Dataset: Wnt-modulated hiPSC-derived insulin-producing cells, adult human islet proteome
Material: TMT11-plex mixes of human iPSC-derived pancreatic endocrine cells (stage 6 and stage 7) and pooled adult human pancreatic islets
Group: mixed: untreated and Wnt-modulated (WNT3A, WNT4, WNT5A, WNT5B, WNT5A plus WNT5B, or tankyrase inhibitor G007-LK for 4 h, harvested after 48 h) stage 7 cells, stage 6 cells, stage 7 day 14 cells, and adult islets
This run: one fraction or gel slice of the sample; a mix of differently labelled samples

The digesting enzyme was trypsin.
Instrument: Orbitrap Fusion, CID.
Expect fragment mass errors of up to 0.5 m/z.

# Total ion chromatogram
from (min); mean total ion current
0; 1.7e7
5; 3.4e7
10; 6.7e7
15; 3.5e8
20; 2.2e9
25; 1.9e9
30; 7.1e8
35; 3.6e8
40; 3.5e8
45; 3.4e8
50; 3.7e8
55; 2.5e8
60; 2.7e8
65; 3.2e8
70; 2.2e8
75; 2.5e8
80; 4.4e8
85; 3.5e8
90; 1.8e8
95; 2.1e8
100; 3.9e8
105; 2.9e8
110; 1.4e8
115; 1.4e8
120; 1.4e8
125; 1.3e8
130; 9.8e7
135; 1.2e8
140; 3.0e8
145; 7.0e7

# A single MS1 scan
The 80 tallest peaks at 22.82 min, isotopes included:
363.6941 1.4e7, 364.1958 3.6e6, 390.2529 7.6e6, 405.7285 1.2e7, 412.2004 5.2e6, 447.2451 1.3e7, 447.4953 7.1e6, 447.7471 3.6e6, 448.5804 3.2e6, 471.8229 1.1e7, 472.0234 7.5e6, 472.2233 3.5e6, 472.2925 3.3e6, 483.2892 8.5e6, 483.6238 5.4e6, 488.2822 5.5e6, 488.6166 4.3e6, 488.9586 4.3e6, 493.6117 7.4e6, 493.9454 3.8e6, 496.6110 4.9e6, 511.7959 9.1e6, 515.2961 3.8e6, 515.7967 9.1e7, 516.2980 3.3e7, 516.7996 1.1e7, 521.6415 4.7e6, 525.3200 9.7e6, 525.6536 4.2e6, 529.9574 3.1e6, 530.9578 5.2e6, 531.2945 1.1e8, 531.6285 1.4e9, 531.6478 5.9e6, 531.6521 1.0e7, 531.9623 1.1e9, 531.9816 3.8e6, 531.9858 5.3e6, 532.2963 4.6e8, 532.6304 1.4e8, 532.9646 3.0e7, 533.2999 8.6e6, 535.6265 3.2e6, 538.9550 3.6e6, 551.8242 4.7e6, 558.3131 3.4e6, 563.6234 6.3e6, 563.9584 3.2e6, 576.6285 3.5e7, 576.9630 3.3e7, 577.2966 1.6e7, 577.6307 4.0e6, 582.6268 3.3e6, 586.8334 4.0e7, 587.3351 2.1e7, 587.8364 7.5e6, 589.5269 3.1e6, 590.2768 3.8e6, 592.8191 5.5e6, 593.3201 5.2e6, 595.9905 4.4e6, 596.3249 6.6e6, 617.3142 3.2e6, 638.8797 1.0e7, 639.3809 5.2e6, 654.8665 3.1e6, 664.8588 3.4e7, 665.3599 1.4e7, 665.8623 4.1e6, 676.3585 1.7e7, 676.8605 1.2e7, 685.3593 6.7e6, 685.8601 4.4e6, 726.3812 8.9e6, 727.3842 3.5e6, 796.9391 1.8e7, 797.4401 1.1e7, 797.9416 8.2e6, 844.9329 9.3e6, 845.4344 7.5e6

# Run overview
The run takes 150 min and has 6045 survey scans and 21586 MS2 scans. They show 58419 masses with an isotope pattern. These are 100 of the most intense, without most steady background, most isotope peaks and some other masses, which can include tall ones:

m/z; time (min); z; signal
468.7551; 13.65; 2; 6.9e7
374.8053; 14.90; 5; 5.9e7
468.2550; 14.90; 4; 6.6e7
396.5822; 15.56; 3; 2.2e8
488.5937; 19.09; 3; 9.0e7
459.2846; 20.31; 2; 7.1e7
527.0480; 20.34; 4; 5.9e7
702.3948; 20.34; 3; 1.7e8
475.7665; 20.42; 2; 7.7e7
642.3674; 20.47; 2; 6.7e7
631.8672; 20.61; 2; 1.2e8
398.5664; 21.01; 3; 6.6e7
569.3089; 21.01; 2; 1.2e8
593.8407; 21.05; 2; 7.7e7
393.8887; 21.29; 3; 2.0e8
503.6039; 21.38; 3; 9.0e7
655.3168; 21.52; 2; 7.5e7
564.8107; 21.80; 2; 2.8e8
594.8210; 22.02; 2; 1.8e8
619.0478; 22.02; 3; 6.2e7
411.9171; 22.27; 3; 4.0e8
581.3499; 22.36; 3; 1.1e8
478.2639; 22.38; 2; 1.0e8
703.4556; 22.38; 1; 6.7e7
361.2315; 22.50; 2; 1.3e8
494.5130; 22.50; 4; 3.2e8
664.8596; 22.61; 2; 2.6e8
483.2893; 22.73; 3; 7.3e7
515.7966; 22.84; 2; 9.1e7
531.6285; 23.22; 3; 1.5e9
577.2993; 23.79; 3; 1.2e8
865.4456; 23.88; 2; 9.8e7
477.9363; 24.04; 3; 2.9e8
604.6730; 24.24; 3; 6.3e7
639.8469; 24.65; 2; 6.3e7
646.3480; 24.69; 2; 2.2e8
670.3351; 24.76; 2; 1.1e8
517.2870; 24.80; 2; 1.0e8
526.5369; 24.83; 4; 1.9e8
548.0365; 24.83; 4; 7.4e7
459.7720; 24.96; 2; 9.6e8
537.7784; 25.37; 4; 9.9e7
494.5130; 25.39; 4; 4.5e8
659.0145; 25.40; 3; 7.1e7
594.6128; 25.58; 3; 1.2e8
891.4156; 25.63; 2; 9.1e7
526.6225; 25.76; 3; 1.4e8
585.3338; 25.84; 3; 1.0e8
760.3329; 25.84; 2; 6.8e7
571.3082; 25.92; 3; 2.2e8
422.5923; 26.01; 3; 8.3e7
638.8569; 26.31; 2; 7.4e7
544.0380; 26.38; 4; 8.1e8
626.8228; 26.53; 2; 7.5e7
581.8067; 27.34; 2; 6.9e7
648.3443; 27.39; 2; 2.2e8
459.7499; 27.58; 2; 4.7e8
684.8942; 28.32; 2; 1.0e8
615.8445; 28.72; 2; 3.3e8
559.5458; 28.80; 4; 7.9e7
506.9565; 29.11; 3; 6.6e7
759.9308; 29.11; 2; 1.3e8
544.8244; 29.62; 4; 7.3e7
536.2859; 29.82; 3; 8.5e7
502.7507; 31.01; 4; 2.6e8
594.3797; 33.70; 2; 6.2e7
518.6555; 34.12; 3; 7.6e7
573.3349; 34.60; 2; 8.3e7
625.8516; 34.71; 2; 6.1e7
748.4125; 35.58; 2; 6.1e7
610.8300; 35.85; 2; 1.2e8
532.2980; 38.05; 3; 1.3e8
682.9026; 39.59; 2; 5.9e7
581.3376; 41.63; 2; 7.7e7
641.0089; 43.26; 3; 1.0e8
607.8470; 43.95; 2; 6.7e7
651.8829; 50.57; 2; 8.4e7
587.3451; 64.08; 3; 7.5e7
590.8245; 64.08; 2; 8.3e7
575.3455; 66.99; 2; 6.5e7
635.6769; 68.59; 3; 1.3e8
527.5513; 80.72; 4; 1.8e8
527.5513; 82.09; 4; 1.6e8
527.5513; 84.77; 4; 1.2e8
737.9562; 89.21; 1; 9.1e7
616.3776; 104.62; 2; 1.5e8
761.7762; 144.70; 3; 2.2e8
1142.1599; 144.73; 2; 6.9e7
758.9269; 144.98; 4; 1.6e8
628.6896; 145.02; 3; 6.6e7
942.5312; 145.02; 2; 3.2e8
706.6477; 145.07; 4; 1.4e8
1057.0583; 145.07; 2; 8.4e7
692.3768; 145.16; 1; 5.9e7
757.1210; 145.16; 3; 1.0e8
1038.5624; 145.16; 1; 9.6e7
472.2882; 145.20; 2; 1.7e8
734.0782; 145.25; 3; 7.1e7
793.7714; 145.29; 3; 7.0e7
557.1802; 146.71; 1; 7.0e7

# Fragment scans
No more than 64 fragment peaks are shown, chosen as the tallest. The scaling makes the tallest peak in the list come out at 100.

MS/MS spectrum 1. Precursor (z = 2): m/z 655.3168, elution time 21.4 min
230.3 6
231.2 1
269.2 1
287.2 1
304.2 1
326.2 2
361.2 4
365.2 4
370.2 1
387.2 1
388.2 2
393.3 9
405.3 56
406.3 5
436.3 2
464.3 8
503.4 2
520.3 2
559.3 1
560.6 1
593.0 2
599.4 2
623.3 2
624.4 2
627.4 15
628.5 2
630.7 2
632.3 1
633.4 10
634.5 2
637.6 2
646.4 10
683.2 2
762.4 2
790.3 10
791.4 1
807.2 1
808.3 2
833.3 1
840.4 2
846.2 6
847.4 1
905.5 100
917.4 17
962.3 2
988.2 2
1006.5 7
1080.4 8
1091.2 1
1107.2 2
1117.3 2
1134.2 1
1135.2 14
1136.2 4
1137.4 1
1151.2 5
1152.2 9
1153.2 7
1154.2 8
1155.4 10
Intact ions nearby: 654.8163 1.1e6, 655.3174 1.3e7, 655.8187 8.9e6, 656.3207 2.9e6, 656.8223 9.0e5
Ranked matches:
1. (+229.16)-YAYYDTER (very high, 99%)
Assignments: y3+ = 405.3 | y5+ = 683.2 | y6+ = 846.2 | y7+ = 917.4 | b1+ = 393.3 | b2+ = 464.3 | b3+ = 627.4 | b4+ = 790.3 | b5+ = 905.5 | b6+ = 1006.5 | a1+ = 365.2 | a2+ = 436.3 | prec-H2O++ = 646.4 | y3+ 13C = 406.3 | b3+ 13C = 628.5 | b4+ 13C = 791.4 | y6+ 13C = 847.4

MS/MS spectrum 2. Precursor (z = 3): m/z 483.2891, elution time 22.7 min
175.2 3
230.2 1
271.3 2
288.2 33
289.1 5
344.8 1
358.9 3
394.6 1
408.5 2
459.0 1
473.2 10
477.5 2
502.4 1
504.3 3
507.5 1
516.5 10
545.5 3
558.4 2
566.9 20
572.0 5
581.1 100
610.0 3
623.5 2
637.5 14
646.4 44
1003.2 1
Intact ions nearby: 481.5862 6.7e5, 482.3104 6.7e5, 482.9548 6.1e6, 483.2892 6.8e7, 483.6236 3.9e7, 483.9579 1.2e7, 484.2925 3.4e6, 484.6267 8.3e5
Ranked matches:
1. (+229.16)-EK(+229.16)VESELR (very high, 99%)
Assignments: y1+ = 175.2 | y2+ = 288.2 | y4+ = 504.3 | y7++ = 545.5 | b2++ = 358.9 | b4++ = 473.2 | b5++ = 516.5 | b6++ = 581.1 | b7++ = 637.5 | y2-NH3+ = 271.3 | b6-H2O++ = 572.0

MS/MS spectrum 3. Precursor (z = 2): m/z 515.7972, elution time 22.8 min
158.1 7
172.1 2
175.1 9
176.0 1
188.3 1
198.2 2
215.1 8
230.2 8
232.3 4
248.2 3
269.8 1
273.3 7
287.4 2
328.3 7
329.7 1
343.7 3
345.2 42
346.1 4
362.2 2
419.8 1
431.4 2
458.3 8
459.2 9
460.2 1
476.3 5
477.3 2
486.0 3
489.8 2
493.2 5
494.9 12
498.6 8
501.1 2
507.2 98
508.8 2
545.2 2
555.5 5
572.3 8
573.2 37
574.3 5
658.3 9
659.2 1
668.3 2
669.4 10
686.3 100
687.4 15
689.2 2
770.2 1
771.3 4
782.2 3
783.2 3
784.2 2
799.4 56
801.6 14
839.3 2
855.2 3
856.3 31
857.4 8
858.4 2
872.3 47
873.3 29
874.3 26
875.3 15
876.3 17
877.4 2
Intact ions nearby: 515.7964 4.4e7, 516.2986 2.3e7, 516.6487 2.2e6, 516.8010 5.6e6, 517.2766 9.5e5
Ranked matches:
1. (+229.16)-DNNLLGR (very high, 99%)
Assignments: y1+ = 175.1 | y4+ = 458.3 | y5+ = 572.3 | y6+ = 686.3 | b2+ = 459.2 | b3+ = 573.2 | b5+ = 799.4 | b6+ = 856.3 | y1-NH3+ = 158.1 | y2-NH3+ = 215.1 | y3-NH3+ = 328.3 | a3+ = 545.2 | a4+ = 658.3 | y3+ or b1+ = 345.2 | y6-NH3+ or b4-NH3+ = 669.4 | prec-H2O++ = 507.2 | b2+ 13C = 460.2 | b3+ 13C = 574.3 | y6+ 13C = 687.4 | b6+ 13C = 857.4

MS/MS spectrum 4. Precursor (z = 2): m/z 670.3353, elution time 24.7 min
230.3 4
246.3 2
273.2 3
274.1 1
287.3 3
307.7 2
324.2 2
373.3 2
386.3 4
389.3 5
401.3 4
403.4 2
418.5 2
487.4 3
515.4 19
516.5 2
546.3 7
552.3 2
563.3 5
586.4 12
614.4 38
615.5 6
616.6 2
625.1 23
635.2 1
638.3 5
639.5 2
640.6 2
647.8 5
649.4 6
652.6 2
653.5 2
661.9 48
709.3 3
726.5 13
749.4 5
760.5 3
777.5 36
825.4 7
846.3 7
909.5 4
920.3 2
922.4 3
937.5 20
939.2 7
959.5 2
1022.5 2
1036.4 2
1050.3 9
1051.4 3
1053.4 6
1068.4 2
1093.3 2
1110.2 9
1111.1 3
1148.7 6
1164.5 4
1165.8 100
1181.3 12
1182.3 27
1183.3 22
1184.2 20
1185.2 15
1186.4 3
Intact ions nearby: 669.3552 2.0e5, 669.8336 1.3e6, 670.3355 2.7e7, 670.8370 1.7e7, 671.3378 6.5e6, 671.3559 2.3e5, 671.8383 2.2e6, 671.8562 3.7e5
Ranked matches:
1. (+229.16)-GNNVYC(+57.02)LDR (very high, 99%)
Assignments: y3+ = 403.4 | y4+ = 563.3 | y5+ = 726.5 | y6+ = 825.4 | y8+ = 1053.4 | b1+ = 287.3 | b2+ = 401.3 | b3+ = 515.4 | b4+ = 614.4 | b5+ = 777.5 | b6+ = 937.5 | b7+ = 1050.3 | b8+ = 1165.8 | y3-NH3+ = 386.3 | y4-NH3+ = 546.3 | y5-NH3+ = 709.3 | y7-NH3+ = 922.4 | b5-NH3+ = 760.5 | b8-NH3+ = 1148.7 | a2+ = 373.3 | a3+ = 487.4 | a4+ = 586.4 | a5+ = 749.4 | a6+ = 909.5 | b3+ 13C = 516.5 | b4+ 13C = 615.5 | b7+ 13C = 1051.4

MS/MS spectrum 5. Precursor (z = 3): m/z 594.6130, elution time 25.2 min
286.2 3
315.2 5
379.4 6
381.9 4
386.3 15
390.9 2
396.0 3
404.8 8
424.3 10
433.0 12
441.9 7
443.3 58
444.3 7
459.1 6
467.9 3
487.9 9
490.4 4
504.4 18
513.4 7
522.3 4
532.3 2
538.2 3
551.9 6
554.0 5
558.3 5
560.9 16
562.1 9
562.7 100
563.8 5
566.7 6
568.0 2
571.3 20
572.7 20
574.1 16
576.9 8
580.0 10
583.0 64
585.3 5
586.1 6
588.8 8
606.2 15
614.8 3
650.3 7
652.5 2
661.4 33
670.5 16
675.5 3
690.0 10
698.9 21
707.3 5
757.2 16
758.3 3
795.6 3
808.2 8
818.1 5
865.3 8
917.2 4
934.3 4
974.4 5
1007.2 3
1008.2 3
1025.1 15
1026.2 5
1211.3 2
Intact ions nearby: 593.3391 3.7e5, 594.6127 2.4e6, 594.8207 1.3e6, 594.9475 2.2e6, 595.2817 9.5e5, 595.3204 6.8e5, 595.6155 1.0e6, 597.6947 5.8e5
Ranked matches:
1. (+229.16)-YEQGTGC(+57.02)WQGPNR (very high, 99%)
Assignments: y3+ = 386.3 | y4+ = 443.3 | y5+ = 571.3 | y6+ = 757.2 | y7+ = 917.2 | y7++ = 459.1 | y8+ = 974.4 | y8++ = 487.9 | y9++ = 538.2 | y10++ = 566.7 | b2+ = 522.3 | b3+ = 650.3 | b4+ = 707.3 | b5+ = 808.2 | b6+ = 865.3 | b6++ = 433.0 | b7+ = 1025.1 | b8+ = 1211.3 | b8++ = 606.2 | b9++ = 670.5 | b10++ = 698.9 | b6-H2O++ = 424.3 | b9-H2O++ = 661.4 | y4+ 13C = 444.3 | y6+ 13C = 758.3 | b7+ 13C = 1026.2

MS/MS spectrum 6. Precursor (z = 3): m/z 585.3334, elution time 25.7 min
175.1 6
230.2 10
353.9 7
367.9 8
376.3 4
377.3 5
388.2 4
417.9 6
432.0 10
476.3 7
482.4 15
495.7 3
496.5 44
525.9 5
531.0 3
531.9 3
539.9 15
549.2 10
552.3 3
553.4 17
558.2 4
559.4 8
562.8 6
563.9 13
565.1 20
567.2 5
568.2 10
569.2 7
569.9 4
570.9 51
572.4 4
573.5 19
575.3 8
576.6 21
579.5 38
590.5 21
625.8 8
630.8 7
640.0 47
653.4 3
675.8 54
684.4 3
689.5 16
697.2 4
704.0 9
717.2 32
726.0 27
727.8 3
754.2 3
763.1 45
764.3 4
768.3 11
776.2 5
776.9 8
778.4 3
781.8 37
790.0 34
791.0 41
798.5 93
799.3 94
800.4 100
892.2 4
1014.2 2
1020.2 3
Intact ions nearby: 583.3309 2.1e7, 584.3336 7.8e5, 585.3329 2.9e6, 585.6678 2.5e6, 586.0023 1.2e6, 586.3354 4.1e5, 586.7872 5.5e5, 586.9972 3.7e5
Ranked matches:
1. (+229.16)-FK(+229.16)QESTVATER (very high, 99%)
Assignments: y1+ = 175.1 | y4+ = 476.3 | y5+ = 575.3 | y10++ = 689.5 | b1+ = 377.3 | b2++ = 367.9 | b3++ = 432.0 | b4++ = 496.5 | b5++ = 539.9 | b6++ = 590.5 | b7++ = 640.0 | b8++ = 675.8 | b9++ = 726.0 | y3-NH3+ = 388.2 | b9-H2O++ = 717.2 | prec-H2O+++ = 579.5

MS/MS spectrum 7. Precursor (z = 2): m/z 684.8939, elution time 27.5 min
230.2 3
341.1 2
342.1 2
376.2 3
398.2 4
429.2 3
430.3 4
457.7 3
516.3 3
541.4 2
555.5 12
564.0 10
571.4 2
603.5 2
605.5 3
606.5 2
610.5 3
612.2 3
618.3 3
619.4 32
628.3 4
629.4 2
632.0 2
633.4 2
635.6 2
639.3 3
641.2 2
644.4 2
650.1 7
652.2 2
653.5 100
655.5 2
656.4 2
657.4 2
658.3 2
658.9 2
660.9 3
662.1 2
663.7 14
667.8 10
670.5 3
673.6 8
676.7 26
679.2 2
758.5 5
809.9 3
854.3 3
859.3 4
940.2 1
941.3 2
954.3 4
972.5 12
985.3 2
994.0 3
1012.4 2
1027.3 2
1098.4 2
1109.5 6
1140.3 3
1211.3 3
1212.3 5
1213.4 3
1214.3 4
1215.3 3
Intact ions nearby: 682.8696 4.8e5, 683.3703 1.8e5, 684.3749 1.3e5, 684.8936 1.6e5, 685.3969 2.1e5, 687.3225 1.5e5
Ranked matches:
1. (+229.16)-GAASPTQAALPR (low, 60%)
Assignments: y6+ = 655.5 | b3+ = 429.2 | b4+ = 516.3 | prec-NH3++ = 676.7

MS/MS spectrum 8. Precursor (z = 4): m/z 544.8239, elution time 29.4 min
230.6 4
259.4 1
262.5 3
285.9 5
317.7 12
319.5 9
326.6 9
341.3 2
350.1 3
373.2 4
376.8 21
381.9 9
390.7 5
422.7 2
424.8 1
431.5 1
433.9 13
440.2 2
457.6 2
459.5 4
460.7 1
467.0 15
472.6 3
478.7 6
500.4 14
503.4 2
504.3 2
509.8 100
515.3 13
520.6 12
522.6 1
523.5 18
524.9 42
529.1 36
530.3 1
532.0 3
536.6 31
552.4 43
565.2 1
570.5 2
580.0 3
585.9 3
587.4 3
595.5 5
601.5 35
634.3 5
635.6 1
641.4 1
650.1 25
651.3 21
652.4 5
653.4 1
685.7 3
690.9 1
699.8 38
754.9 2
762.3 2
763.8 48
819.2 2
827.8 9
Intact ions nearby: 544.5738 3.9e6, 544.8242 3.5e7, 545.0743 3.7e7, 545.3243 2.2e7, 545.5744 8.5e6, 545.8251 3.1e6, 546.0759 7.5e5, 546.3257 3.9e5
Ranked matches:
1. (+229.16)-RK(+229.16)PDTIEVQQM(+15.99)K(+229.16) (very high, 99%)
Assignments: y2+ = 523.5 | y2++ = 262.5 | y3++ = 326.6 | b4++ = 478.7 | b5++ = 529.1 | b7++ = 650.1 | b7+++ = 433.9 | b8++ = 699.8 | b8+++ = 467.0 | b9++ = 763.8 | b10++ = 827.8 | b10+++ = 552.4 | b11+++ = 601.5

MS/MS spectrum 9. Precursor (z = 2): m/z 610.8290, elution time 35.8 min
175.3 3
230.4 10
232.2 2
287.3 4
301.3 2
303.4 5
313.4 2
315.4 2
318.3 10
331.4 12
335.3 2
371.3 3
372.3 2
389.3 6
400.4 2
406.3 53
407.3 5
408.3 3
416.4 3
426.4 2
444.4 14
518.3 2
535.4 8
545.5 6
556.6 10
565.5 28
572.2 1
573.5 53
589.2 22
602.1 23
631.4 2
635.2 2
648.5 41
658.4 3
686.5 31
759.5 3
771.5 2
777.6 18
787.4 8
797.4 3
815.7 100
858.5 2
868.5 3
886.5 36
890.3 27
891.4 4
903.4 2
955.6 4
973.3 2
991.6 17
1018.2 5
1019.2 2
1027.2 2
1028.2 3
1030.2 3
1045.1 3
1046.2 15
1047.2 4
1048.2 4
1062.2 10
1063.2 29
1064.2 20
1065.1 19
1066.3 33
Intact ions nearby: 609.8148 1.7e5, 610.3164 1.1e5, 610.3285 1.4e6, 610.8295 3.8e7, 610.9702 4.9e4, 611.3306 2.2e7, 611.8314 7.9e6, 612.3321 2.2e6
Ranked matches:
1. (+229.16)-TLEIEAC(+57.02)R (very high, 99%)
Assignments: y1+ = 175.3 | y2+ = 335.3 | y3+ = 406.3 | y4+ = 535.4 | y5+ = 648.5 | y6+ = 777.6 | y7+ = 890.3 | b1+ = 331.4 | b2+ = 444.4 | b3+ = 573.5 | b4+ = 686.5 | b5+ = 815.7 | b6+ = 886.5 | y2-NH3+ = 318.3 | y6-H2O+ = 759.5 | b2-H2O+ = 426.4 | a1+ = 303.4 | a2+ = 416.4 | a3+ = 545.5 | prec-H2O++ = 602.1 | y3+ 13C = 407.3 | y7+ 13C = 891.4

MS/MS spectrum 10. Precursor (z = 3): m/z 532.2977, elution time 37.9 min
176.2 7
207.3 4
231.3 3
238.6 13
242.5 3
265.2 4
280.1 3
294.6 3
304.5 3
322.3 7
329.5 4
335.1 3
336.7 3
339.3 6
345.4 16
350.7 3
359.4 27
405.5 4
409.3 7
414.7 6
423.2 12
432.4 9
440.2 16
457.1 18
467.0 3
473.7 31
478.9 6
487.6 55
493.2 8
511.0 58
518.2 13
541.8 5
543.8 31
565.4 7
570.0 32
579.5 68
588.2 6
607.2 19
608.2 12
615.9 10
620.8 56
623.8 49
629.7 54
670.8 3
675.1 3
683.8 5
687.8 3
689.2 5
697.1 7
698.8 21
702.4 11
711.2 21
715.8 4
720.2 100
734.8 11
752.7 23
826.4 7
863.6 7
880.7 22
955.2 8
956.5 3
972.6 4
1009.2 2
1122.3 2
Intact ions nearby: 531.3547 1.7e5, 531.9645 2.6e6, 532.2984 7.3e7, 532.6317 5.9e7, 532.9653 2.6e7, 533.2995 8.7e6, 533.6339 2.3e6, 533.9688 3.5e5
Ranked matches:
1. (+229.16)-SRLEQEIATYR (high, 90%)
Assignments: y5+ = 623.8 | y6+ = 752.7 | y7+ = 880.7 | b2+ = 473.7 | b4+ = 715.8 | b9++ = 629.7 | b10++ = 711.2 | y6-H2O+ = 734.8 | b4-NH3+ = 698.8 | b9-H2O++ = 620.8 | b10-H2O++ = 702.4

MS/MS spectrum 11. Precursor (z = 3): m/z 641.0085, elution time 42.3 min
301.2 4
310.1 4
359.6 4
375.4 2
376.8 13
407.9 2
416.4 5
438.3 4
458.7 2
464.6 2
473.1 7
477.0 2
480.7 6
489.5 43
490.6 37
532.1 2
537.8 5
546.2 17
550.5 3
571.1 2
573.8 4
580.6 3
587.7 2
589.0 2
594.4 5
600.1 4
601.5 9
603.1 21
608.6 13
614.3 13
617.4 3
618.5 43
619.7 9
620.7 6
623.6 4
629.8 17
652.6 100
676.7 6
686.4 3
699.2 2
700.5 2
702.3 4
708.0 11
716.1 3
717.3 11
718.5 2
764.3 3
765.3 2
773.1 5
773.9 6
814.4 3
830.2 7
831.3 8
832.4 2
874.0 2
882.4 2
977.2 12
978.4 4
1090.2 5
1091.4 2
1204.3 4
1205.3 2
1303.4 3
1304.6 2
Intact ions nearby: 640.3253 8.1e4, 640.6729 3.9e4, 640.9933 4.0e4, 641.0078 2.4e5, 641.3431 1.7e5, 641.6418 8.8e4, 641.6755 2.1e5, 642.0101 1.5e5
Ranked matches:
1. (+229.16)-EVDEQM(+15.99)LNVQNK(+229.16) (very high, 99%)
Assignments: y3+ = 618.5 | y4+ = 717.3 | y5+ = 831.3 | y7+ = 1091.4 | b4+ = 702.3 | b5+ = 830.2 | b6+ = 977.2 | b6++ = 489.5 | b8+ = 1204.3 | b8++ = 603.1 | b9+ = 1303.4 | b9++ = 652.6 | b10++ = 716.1 | y5-NH3+ = 814.4 | b11-H2O++ = 764.3 | y7++ or b7++ = 546.2 | y3+ 13C = 619.7 | y4+ 13C = 718.5 | y5+ 13C = 832.4 | b6+ 13C = 978.4 | b8+ 13C = 1205.3 | b9+ 13C = 1304.6

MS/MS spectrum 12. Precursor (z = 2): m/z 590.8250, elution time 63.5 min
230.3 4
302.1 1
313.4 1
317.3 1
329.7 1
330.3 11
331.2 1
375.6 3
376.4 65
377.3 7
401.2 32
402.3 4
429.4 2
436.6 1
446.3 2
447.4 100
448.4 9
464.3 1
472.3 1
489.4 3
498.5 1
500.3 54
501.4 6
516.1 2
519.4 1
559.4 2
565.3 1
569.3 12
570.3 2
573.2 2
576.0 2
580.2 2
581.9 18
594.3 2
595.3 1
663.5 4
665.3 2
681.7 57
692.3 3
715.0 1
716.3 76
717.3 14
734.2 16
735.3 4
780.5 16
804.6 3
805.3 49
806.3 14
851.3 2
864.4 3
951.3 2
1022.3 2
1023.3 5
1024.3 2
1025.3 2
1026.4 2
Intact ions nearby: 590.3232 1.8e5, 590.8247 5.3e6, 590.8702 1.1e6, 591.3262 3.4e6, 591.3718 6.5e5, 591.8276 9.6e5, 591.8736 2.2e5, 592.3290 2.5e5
Ranked matches:
1. (+42.01)-TDAAVSFAK(+229.16) (very high, 99%)
Assignments: y1+ = 376.4 | y2+ = 447.4 | y3+ = 594.3 | y4+ = 681.7 | y5+ = 780.5 | b3+ = 330.3 | b4+ = 401.2 | b5+ = 500.3 | b7+ = 734.2 | b8+ = 805.3 | y4-H2O+ = 663.5 | b6-H2O+ = 569.3 | b7-H2O+ = 716.3 | prec-H2O++ = 581.9 | y1+ 13C = 377.3 | b4+ 13C = 402.3 | y2+ 13C = 448.4 | b5+ 13C = 501.4 | b6-H2O+ 13C = 570.3 | b7-H2O+ 13C = 717.3 | b7+ 13C = 735.3 | b8+ 13C = 806.3

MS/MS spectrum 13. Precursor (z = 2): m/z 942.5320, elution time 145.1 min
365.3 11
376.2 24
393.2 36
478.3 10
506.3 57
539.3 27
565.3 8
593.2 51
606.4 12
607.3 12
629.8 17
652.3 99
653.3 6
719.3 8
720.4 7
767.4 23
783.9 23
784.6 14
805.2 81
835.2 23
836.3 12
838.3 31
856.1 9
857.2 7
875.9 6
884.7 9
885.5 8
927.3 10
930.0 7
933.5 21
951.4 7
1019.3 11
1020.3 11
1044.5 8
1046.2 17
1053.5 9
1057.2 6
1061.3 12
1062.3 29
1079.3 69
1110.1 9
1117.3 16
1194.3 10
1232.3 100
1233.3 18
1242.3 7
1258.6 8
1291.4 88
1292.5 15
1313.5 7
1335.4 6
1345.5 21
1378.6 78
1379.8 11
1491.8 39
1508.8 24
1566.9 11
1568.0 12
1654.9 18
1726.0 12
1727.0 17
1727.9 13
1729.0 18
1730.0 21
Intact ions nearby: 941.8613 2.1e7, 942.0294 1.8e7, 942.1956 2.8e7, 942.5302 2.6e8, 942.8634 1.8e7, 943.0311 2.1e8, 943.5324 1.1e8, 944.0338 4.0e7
Ranked matches:
1. (+229.16)-YISPDQLADLYK(+229.16) (very high, 99%)
Assignments: y1+ = 376.2 | y2+ = 539.3 | y3+ = 652.3 | y4+ = 767.4 | y5+ = 838.3 | y6+ = 951.4 | y7+ = 1079.3 | y8+ = 1194.3 | y9+ = 1291.4 | y10+ = 1378.6 | y11+ = 1491.8 | b1+ = 393.2 | b2+ = 506.3 | b3+ = 593.2 | b5+ = 805.2 | b8+ = 1117.3 | b9+ = 1232.3 | b10+ = 1345.5 | b11+ = 1508.8 | a1+ = 365.3 | a2+ = 478.3 | a3+ = 565.3 | y3+ 13C = 653.3 | b9+ 13C = 1233.3 | y9+ 13C = 1292.5 | y10+ 13C = 1379.8

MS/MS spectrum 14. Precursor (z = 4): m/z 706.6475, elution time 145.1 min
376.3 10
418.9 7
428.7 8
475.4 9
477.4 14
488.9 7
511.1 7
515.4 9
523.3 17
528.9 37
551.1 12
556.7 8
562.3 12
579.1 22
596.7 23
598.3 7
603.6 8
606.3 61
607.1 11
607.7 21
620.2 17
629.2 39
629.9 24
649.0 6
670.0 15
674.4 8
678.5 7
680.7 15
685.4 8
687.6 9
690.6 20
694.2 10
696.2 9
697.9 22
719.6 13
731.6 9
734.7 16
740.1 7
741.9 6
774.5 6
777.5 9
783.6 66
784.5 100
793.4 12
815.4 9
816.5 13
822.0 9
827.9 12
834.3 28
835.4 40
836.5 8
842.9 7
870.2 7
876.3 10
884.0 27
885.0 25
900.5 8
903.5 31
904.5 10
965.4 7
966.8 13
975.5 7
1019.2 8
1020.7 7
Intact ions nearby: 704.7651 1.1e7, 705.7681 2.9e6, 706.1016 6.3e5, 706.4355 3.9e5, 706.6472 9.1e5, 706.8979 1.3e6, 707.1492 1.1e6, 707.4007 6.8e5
Ranked matches:
1. (+229.16)-LTLYDIAHTPGVAADLSHIETK(+229.16) (very high, 99%)
Assignments: y1+ = 376.3 | y2+ = 477.4 | y3+ = 606.3 | y4+ = 719.6 | y7++ = 528.9 | y13+++ = 523.3 | y15++ = 903.5 | b5+ = 835.4 | b8++ = 579.1 | b5+ 13C = 836.5

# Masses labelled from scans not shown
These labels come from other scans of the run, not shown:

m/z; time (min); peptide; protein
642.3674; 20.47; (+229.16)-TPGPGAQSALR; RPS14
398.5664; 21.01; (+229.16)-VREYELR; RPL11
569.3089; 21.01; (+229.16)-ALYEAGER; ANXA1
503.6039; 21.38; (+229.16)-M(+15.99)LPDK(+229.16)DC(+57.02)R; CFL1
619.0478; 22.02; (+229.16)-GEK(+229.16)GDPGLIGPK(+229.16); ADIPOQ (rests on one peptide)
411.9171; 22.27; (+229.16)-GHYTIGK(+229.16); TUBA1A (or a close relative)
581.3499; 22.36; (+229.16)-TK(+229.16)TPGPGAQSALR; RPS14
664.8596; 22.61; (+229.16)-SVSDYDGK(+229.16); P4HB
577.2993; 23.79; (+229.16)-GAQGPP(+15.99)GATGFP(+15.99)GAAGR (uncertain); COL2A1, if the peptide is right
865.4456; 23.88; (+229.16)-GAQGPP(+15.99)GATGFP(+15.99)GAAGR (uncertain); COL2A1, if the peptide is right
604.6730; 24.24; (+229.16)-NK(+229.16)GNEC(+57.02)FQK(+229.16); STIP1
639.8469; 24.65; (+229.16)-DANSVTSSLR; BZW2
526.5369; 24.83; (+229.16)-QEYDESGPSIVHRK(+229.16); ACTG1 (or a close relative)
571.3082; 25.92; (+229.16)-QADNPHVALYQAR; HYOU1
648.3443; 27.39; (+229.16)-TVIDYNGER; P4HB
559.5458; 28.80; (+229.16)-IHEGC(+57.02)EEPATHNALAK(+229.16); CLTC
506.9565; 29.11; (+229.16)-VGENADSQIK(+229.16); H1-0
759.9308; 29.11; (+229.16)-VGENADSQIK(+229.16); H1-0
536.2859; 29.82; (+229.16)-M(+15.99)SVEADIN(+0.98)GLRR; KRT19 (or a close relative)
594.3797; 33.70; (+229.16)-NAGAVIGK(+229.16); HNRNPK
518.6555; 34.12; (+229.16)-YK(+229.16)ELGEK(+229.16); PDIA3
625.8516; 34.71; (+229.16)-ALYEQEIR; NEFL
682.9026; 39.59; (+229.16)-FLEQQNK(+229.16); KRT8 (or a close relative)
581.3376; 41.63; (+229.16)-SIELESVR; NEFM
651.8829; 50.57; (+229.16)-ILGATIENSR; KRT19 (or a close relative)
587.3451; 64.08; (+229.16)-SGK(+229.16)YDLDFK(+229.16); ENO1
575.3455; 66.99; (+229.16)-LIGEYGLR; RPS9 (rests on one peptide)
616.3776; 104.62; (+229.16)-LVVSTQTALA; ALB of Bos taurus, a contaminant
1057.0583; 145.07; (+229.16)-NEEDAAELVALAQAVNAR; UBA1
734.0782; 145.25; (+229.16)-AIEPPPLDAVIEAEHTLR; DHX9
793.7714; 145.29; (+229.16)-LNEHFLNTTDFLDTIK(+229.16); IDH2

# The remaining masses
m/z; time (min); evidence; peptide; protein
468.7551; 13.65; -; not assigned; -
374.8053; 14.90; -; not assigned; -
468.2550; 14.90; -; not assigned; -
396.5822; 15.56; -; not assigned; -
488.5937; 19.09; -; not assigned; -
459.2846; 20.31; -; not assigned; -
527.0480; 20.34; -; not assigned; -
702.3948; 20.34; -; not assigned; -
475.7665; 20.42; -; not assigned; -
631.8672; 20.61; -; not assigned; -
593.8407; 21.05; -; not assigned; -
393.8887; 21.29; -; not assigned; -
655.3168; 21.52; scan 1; (+229.16)-YAYYDTER; EIF3F
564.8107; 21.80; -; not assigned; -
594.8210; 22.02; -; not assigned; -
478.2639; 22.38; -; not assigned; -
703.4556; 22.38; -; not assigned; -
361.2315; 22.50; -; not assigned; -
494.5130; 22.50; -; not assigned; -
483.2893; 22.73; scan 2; (+229.16)-EK(+229.16)VESELR; YWHAQ
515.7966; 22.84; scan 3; (+229.16)-DNNLLGR; HSPA1A (or a close relative)
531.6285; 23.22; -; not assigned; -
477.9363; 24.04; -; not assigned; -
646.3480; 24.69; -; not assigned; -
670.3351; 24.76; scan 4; (+229.16)-GNNVYC(+57.02)LDR; COPA
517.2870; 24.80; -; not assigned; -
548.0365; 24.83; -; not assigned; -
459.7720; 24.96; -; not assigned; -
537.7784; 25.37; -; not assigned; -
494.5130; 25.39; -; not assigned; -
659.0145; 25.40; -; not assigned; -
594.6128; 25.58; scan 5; (+229.16)-YEQGTGC(+57.02)WQGPNR; PRKCSH
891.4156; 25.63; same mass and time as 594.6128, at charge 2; (+229.16)-YEQGTGC(+57.02)WQGPNR; PRKCSH
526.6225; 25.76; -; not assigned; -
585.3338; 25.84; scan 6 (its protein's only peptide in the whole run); (+229.16)-FK(+229.16)QESTVATER; PNN (rests on one peptide)
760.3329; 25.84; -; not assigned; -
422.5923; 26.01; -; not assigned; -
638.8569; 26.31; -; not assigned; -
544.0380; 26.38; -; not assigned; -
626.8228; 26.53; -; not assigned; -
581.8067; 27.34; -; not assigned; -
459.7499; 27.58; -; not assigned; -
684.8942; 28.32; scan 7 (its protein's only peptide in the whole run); (+229.16)-GAASPTQAALPR (uncertain); RADIL, if the peptide is right (rests on one peptide)
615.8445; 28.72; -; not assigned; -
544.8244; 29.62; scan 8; (+229.16)-RK(+229.16)PDTIEVQQM(+15.99)K(+229.16); EZR (or a close relative)
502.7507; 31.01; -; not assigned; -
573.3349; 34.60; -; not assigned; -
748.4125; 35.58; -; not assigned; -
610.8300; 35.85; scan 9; (+229.16)-TLEIEAC(+57.02)R; NEFL
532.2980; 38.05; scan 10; (+229.16)-SRLEQEIATYR; KRT19 (or a close relative)
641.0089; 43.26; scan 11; (+229.16)-EVDEQM(+15.99)LNVQNK(+229.16); TUBB4B (or a close relative)
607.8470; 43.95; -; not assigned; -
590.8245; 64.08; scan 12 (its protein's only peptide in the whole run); (+42.01)-TDAAVSFAK(+229.16); SLC25A5 (rests on one peptide)
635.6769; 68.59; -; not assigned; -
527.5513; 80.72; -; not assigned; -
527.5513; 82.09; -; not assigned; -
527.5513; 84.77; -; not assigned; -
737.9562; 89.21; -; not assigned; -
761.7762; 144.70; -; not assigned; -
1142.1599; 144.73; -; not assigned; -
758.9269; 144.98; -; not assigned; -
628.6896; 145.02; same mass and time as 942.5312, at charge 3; (+229.16)-YISPDQLADLYK(+229.16); ENO1
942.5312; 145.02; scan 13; (+229.16)-YISPDQLADLYK(+229.16); ENO1
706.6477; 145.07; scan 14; (+229.16)-LTLYDIAHTPGVAADLSHIETK(+229.16); MDH2
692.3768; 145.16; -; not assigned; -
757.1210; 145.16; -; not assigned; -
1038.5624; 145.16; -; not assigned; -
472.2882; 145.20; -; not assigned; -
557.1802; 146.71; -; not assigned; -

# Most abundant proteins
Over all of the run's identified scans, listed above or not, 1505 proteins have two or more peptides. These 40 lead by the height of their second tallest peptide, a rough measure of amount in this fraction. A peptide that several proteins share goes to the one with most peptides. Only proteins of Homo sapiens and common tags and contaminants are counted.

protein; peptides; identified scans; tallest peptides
Protein disulfide-isomerase (P4HB, P07237); 5; 7; 2.6e8 2.2e8 1.9e7
Tubulin alpha-1A chain (TUBA1A, Q71U36) (or a close relative); 15; 41; 4.0e8 2.0e8 1.9e8
Albumin (ALB, P02769, Bos taurus), a common contaminant; 35; 70; 4.3e8 1.5e8 1.5e8
Keratin, type I cytoskeletal 19 (KRT19, P08727); 10; 17; 1.3e8 8.5e7 8.4e7
Alpha-enolase (ENO1, P06733); 9; 30; 3.2e8 7.5e7 4.2e7
Small ribosomal subunit protein uS11 (RPS14, P62263); 4; 5; 1.1e8 6.7e7 4.6e5
Neurofilament light polypeptide (NEFL, P07196); 4; 4; 1.2e8 6.1e7 1.8e6
Tubulin beta-4B chain (TUBB4B, P68371); 13; 39; 1.0e8 5.2e7 1.9e7
Cofilin-1 (CFL1, P23528); 4; 5; 9.0e7 5.2e7 5.7e6
Actin, cytoplasmic 2 (ACTG1, P63261) (or a close relative); 16; 34; 1.9e8 4.7e7 3.0e7
Neurofilament medium polypeptide (NEFM, P07197); 9; 13; 7.7e7 4.6e7 3.2e6
Peroxiredoxin-6 (PRDX6, P30041); 3; 4; 5.5e7 4.2e7 2.8e7
Stress-induced-phosphoprotein 1 (STIP1, P31948); 6; 7; 6.3e7 4.1e7 2.9e6
Albumin (ALB, P02768); 9; 11; 4.4e7 3.9e7 3.0e7
Heat shock cognate 71 kDa protein (HSPA8, P11142); 16; 33; 3.3e7 3.2e7 2.3e7
Heat shock 70 kDa protein 1A (HSPA1A, P0DMV8); 5; 6; 9.1e7 3.0e7 4.1e6
Neutral alpha-glucosidase AB (GANAB, Q14697); 8; 9; 4.8e7 2.8e7 7.7e6
Heterogeneous nuclear ribonucleoprotein R (HNRNPR, O43390); 7; 8; 3.8e7 2.5e7 3.1e6
Triosephosphate isomerase (TPI1, P60174); 4; 7; 2.5e8 2.5e7 9.4e5
T-complex protein 1 subunit beta (CCT2, P78371); 2; 3; 5.8e7 2.5e7
Poly(rC)-binding protein 2 (PCBP2, Q15366); 3; 4; 1.5e8 2.4e7 2.9e5
Keratin, type II cytoskeletal 8 (KRT8, P05787); 17; 26; 5.9e7 2.3e7 1.2e7
Heat shock protein HSP 90-beta (HSP90AB1, P08238); 9; 12; 4.5e7 2.3e7 1.4e7
Calreticulin (CALR, P27797); 5; 7; 4.2e7 2.3e7 7.2e6
Filamin-A (FLNA, P21333); 17; 20; 3.5e7 2.2e7 6.4e6
Cytoplasmic dynein 1 heavy chain 1 (DYNC1H1, Q14204); 27; 34; 2.2e7 2.1e7 1.5e7
Vimentin (VIM, P08670); 7; 9; 3.2e7 2.0e7 3.6e6
Ezrin (EZR, P15311); 4; 5; 7.3e7 2.0e7 1.6e7
Spectrin alpha chain, non-erythrocytic 1 (SPTAN1, Q13813); 10; 10; 2.2e7 1.9e7 1.5e7
Endoplasmin (HSP90B1, P14625); 12; 23; 3.8e7 1.8e7 1.2e7
14-3-3 protein theta (YWHAQ, P27348); 6; 9; 7.3e7 1.8e7 1.3e7
RuvB-like 2 (RUVBL2, Q9Y230); 5; 6; 2.5e7 1.8e7 9.0e6
Non-POU domain-containing octamer-binding protein (NONO, Q15233); 4; 4; 3.7e7 1.7e7 7.9e5
Lamin-B1 (LMNB1, P20700); 12; 18; 3.1e7 1.6e7 9.7e6
C-1-tetrahydrofolate synthase, cytoplasmic (MTHFD1, P11586); 10; 10; 1.6e7 1.6e7 1.9e6
Annexin A4 (ANXA4, P09525); 6; 9; 3.7e7 1.6e7 6.0e6
Dihydropyrimidinase-related protein 5 (DPYSL5, Q9BPU6); 3; 6; 2.3e7 1.6e7 3.6e6
DNA-dependent protein kinase catalytic subunit (PRKDC, P78527); 21; 26; 1.5e7 1.5e7 1.3e7
Endoplasmic reticulum chaperone BiP (HSPA5, P11021); 4; 8; 4.2e7 1.5e7 2.8e5
Glycogen phosphorylase, brain form (PYGB, P11216); 3; 3; 1.8e7 1.5e7 6.2e5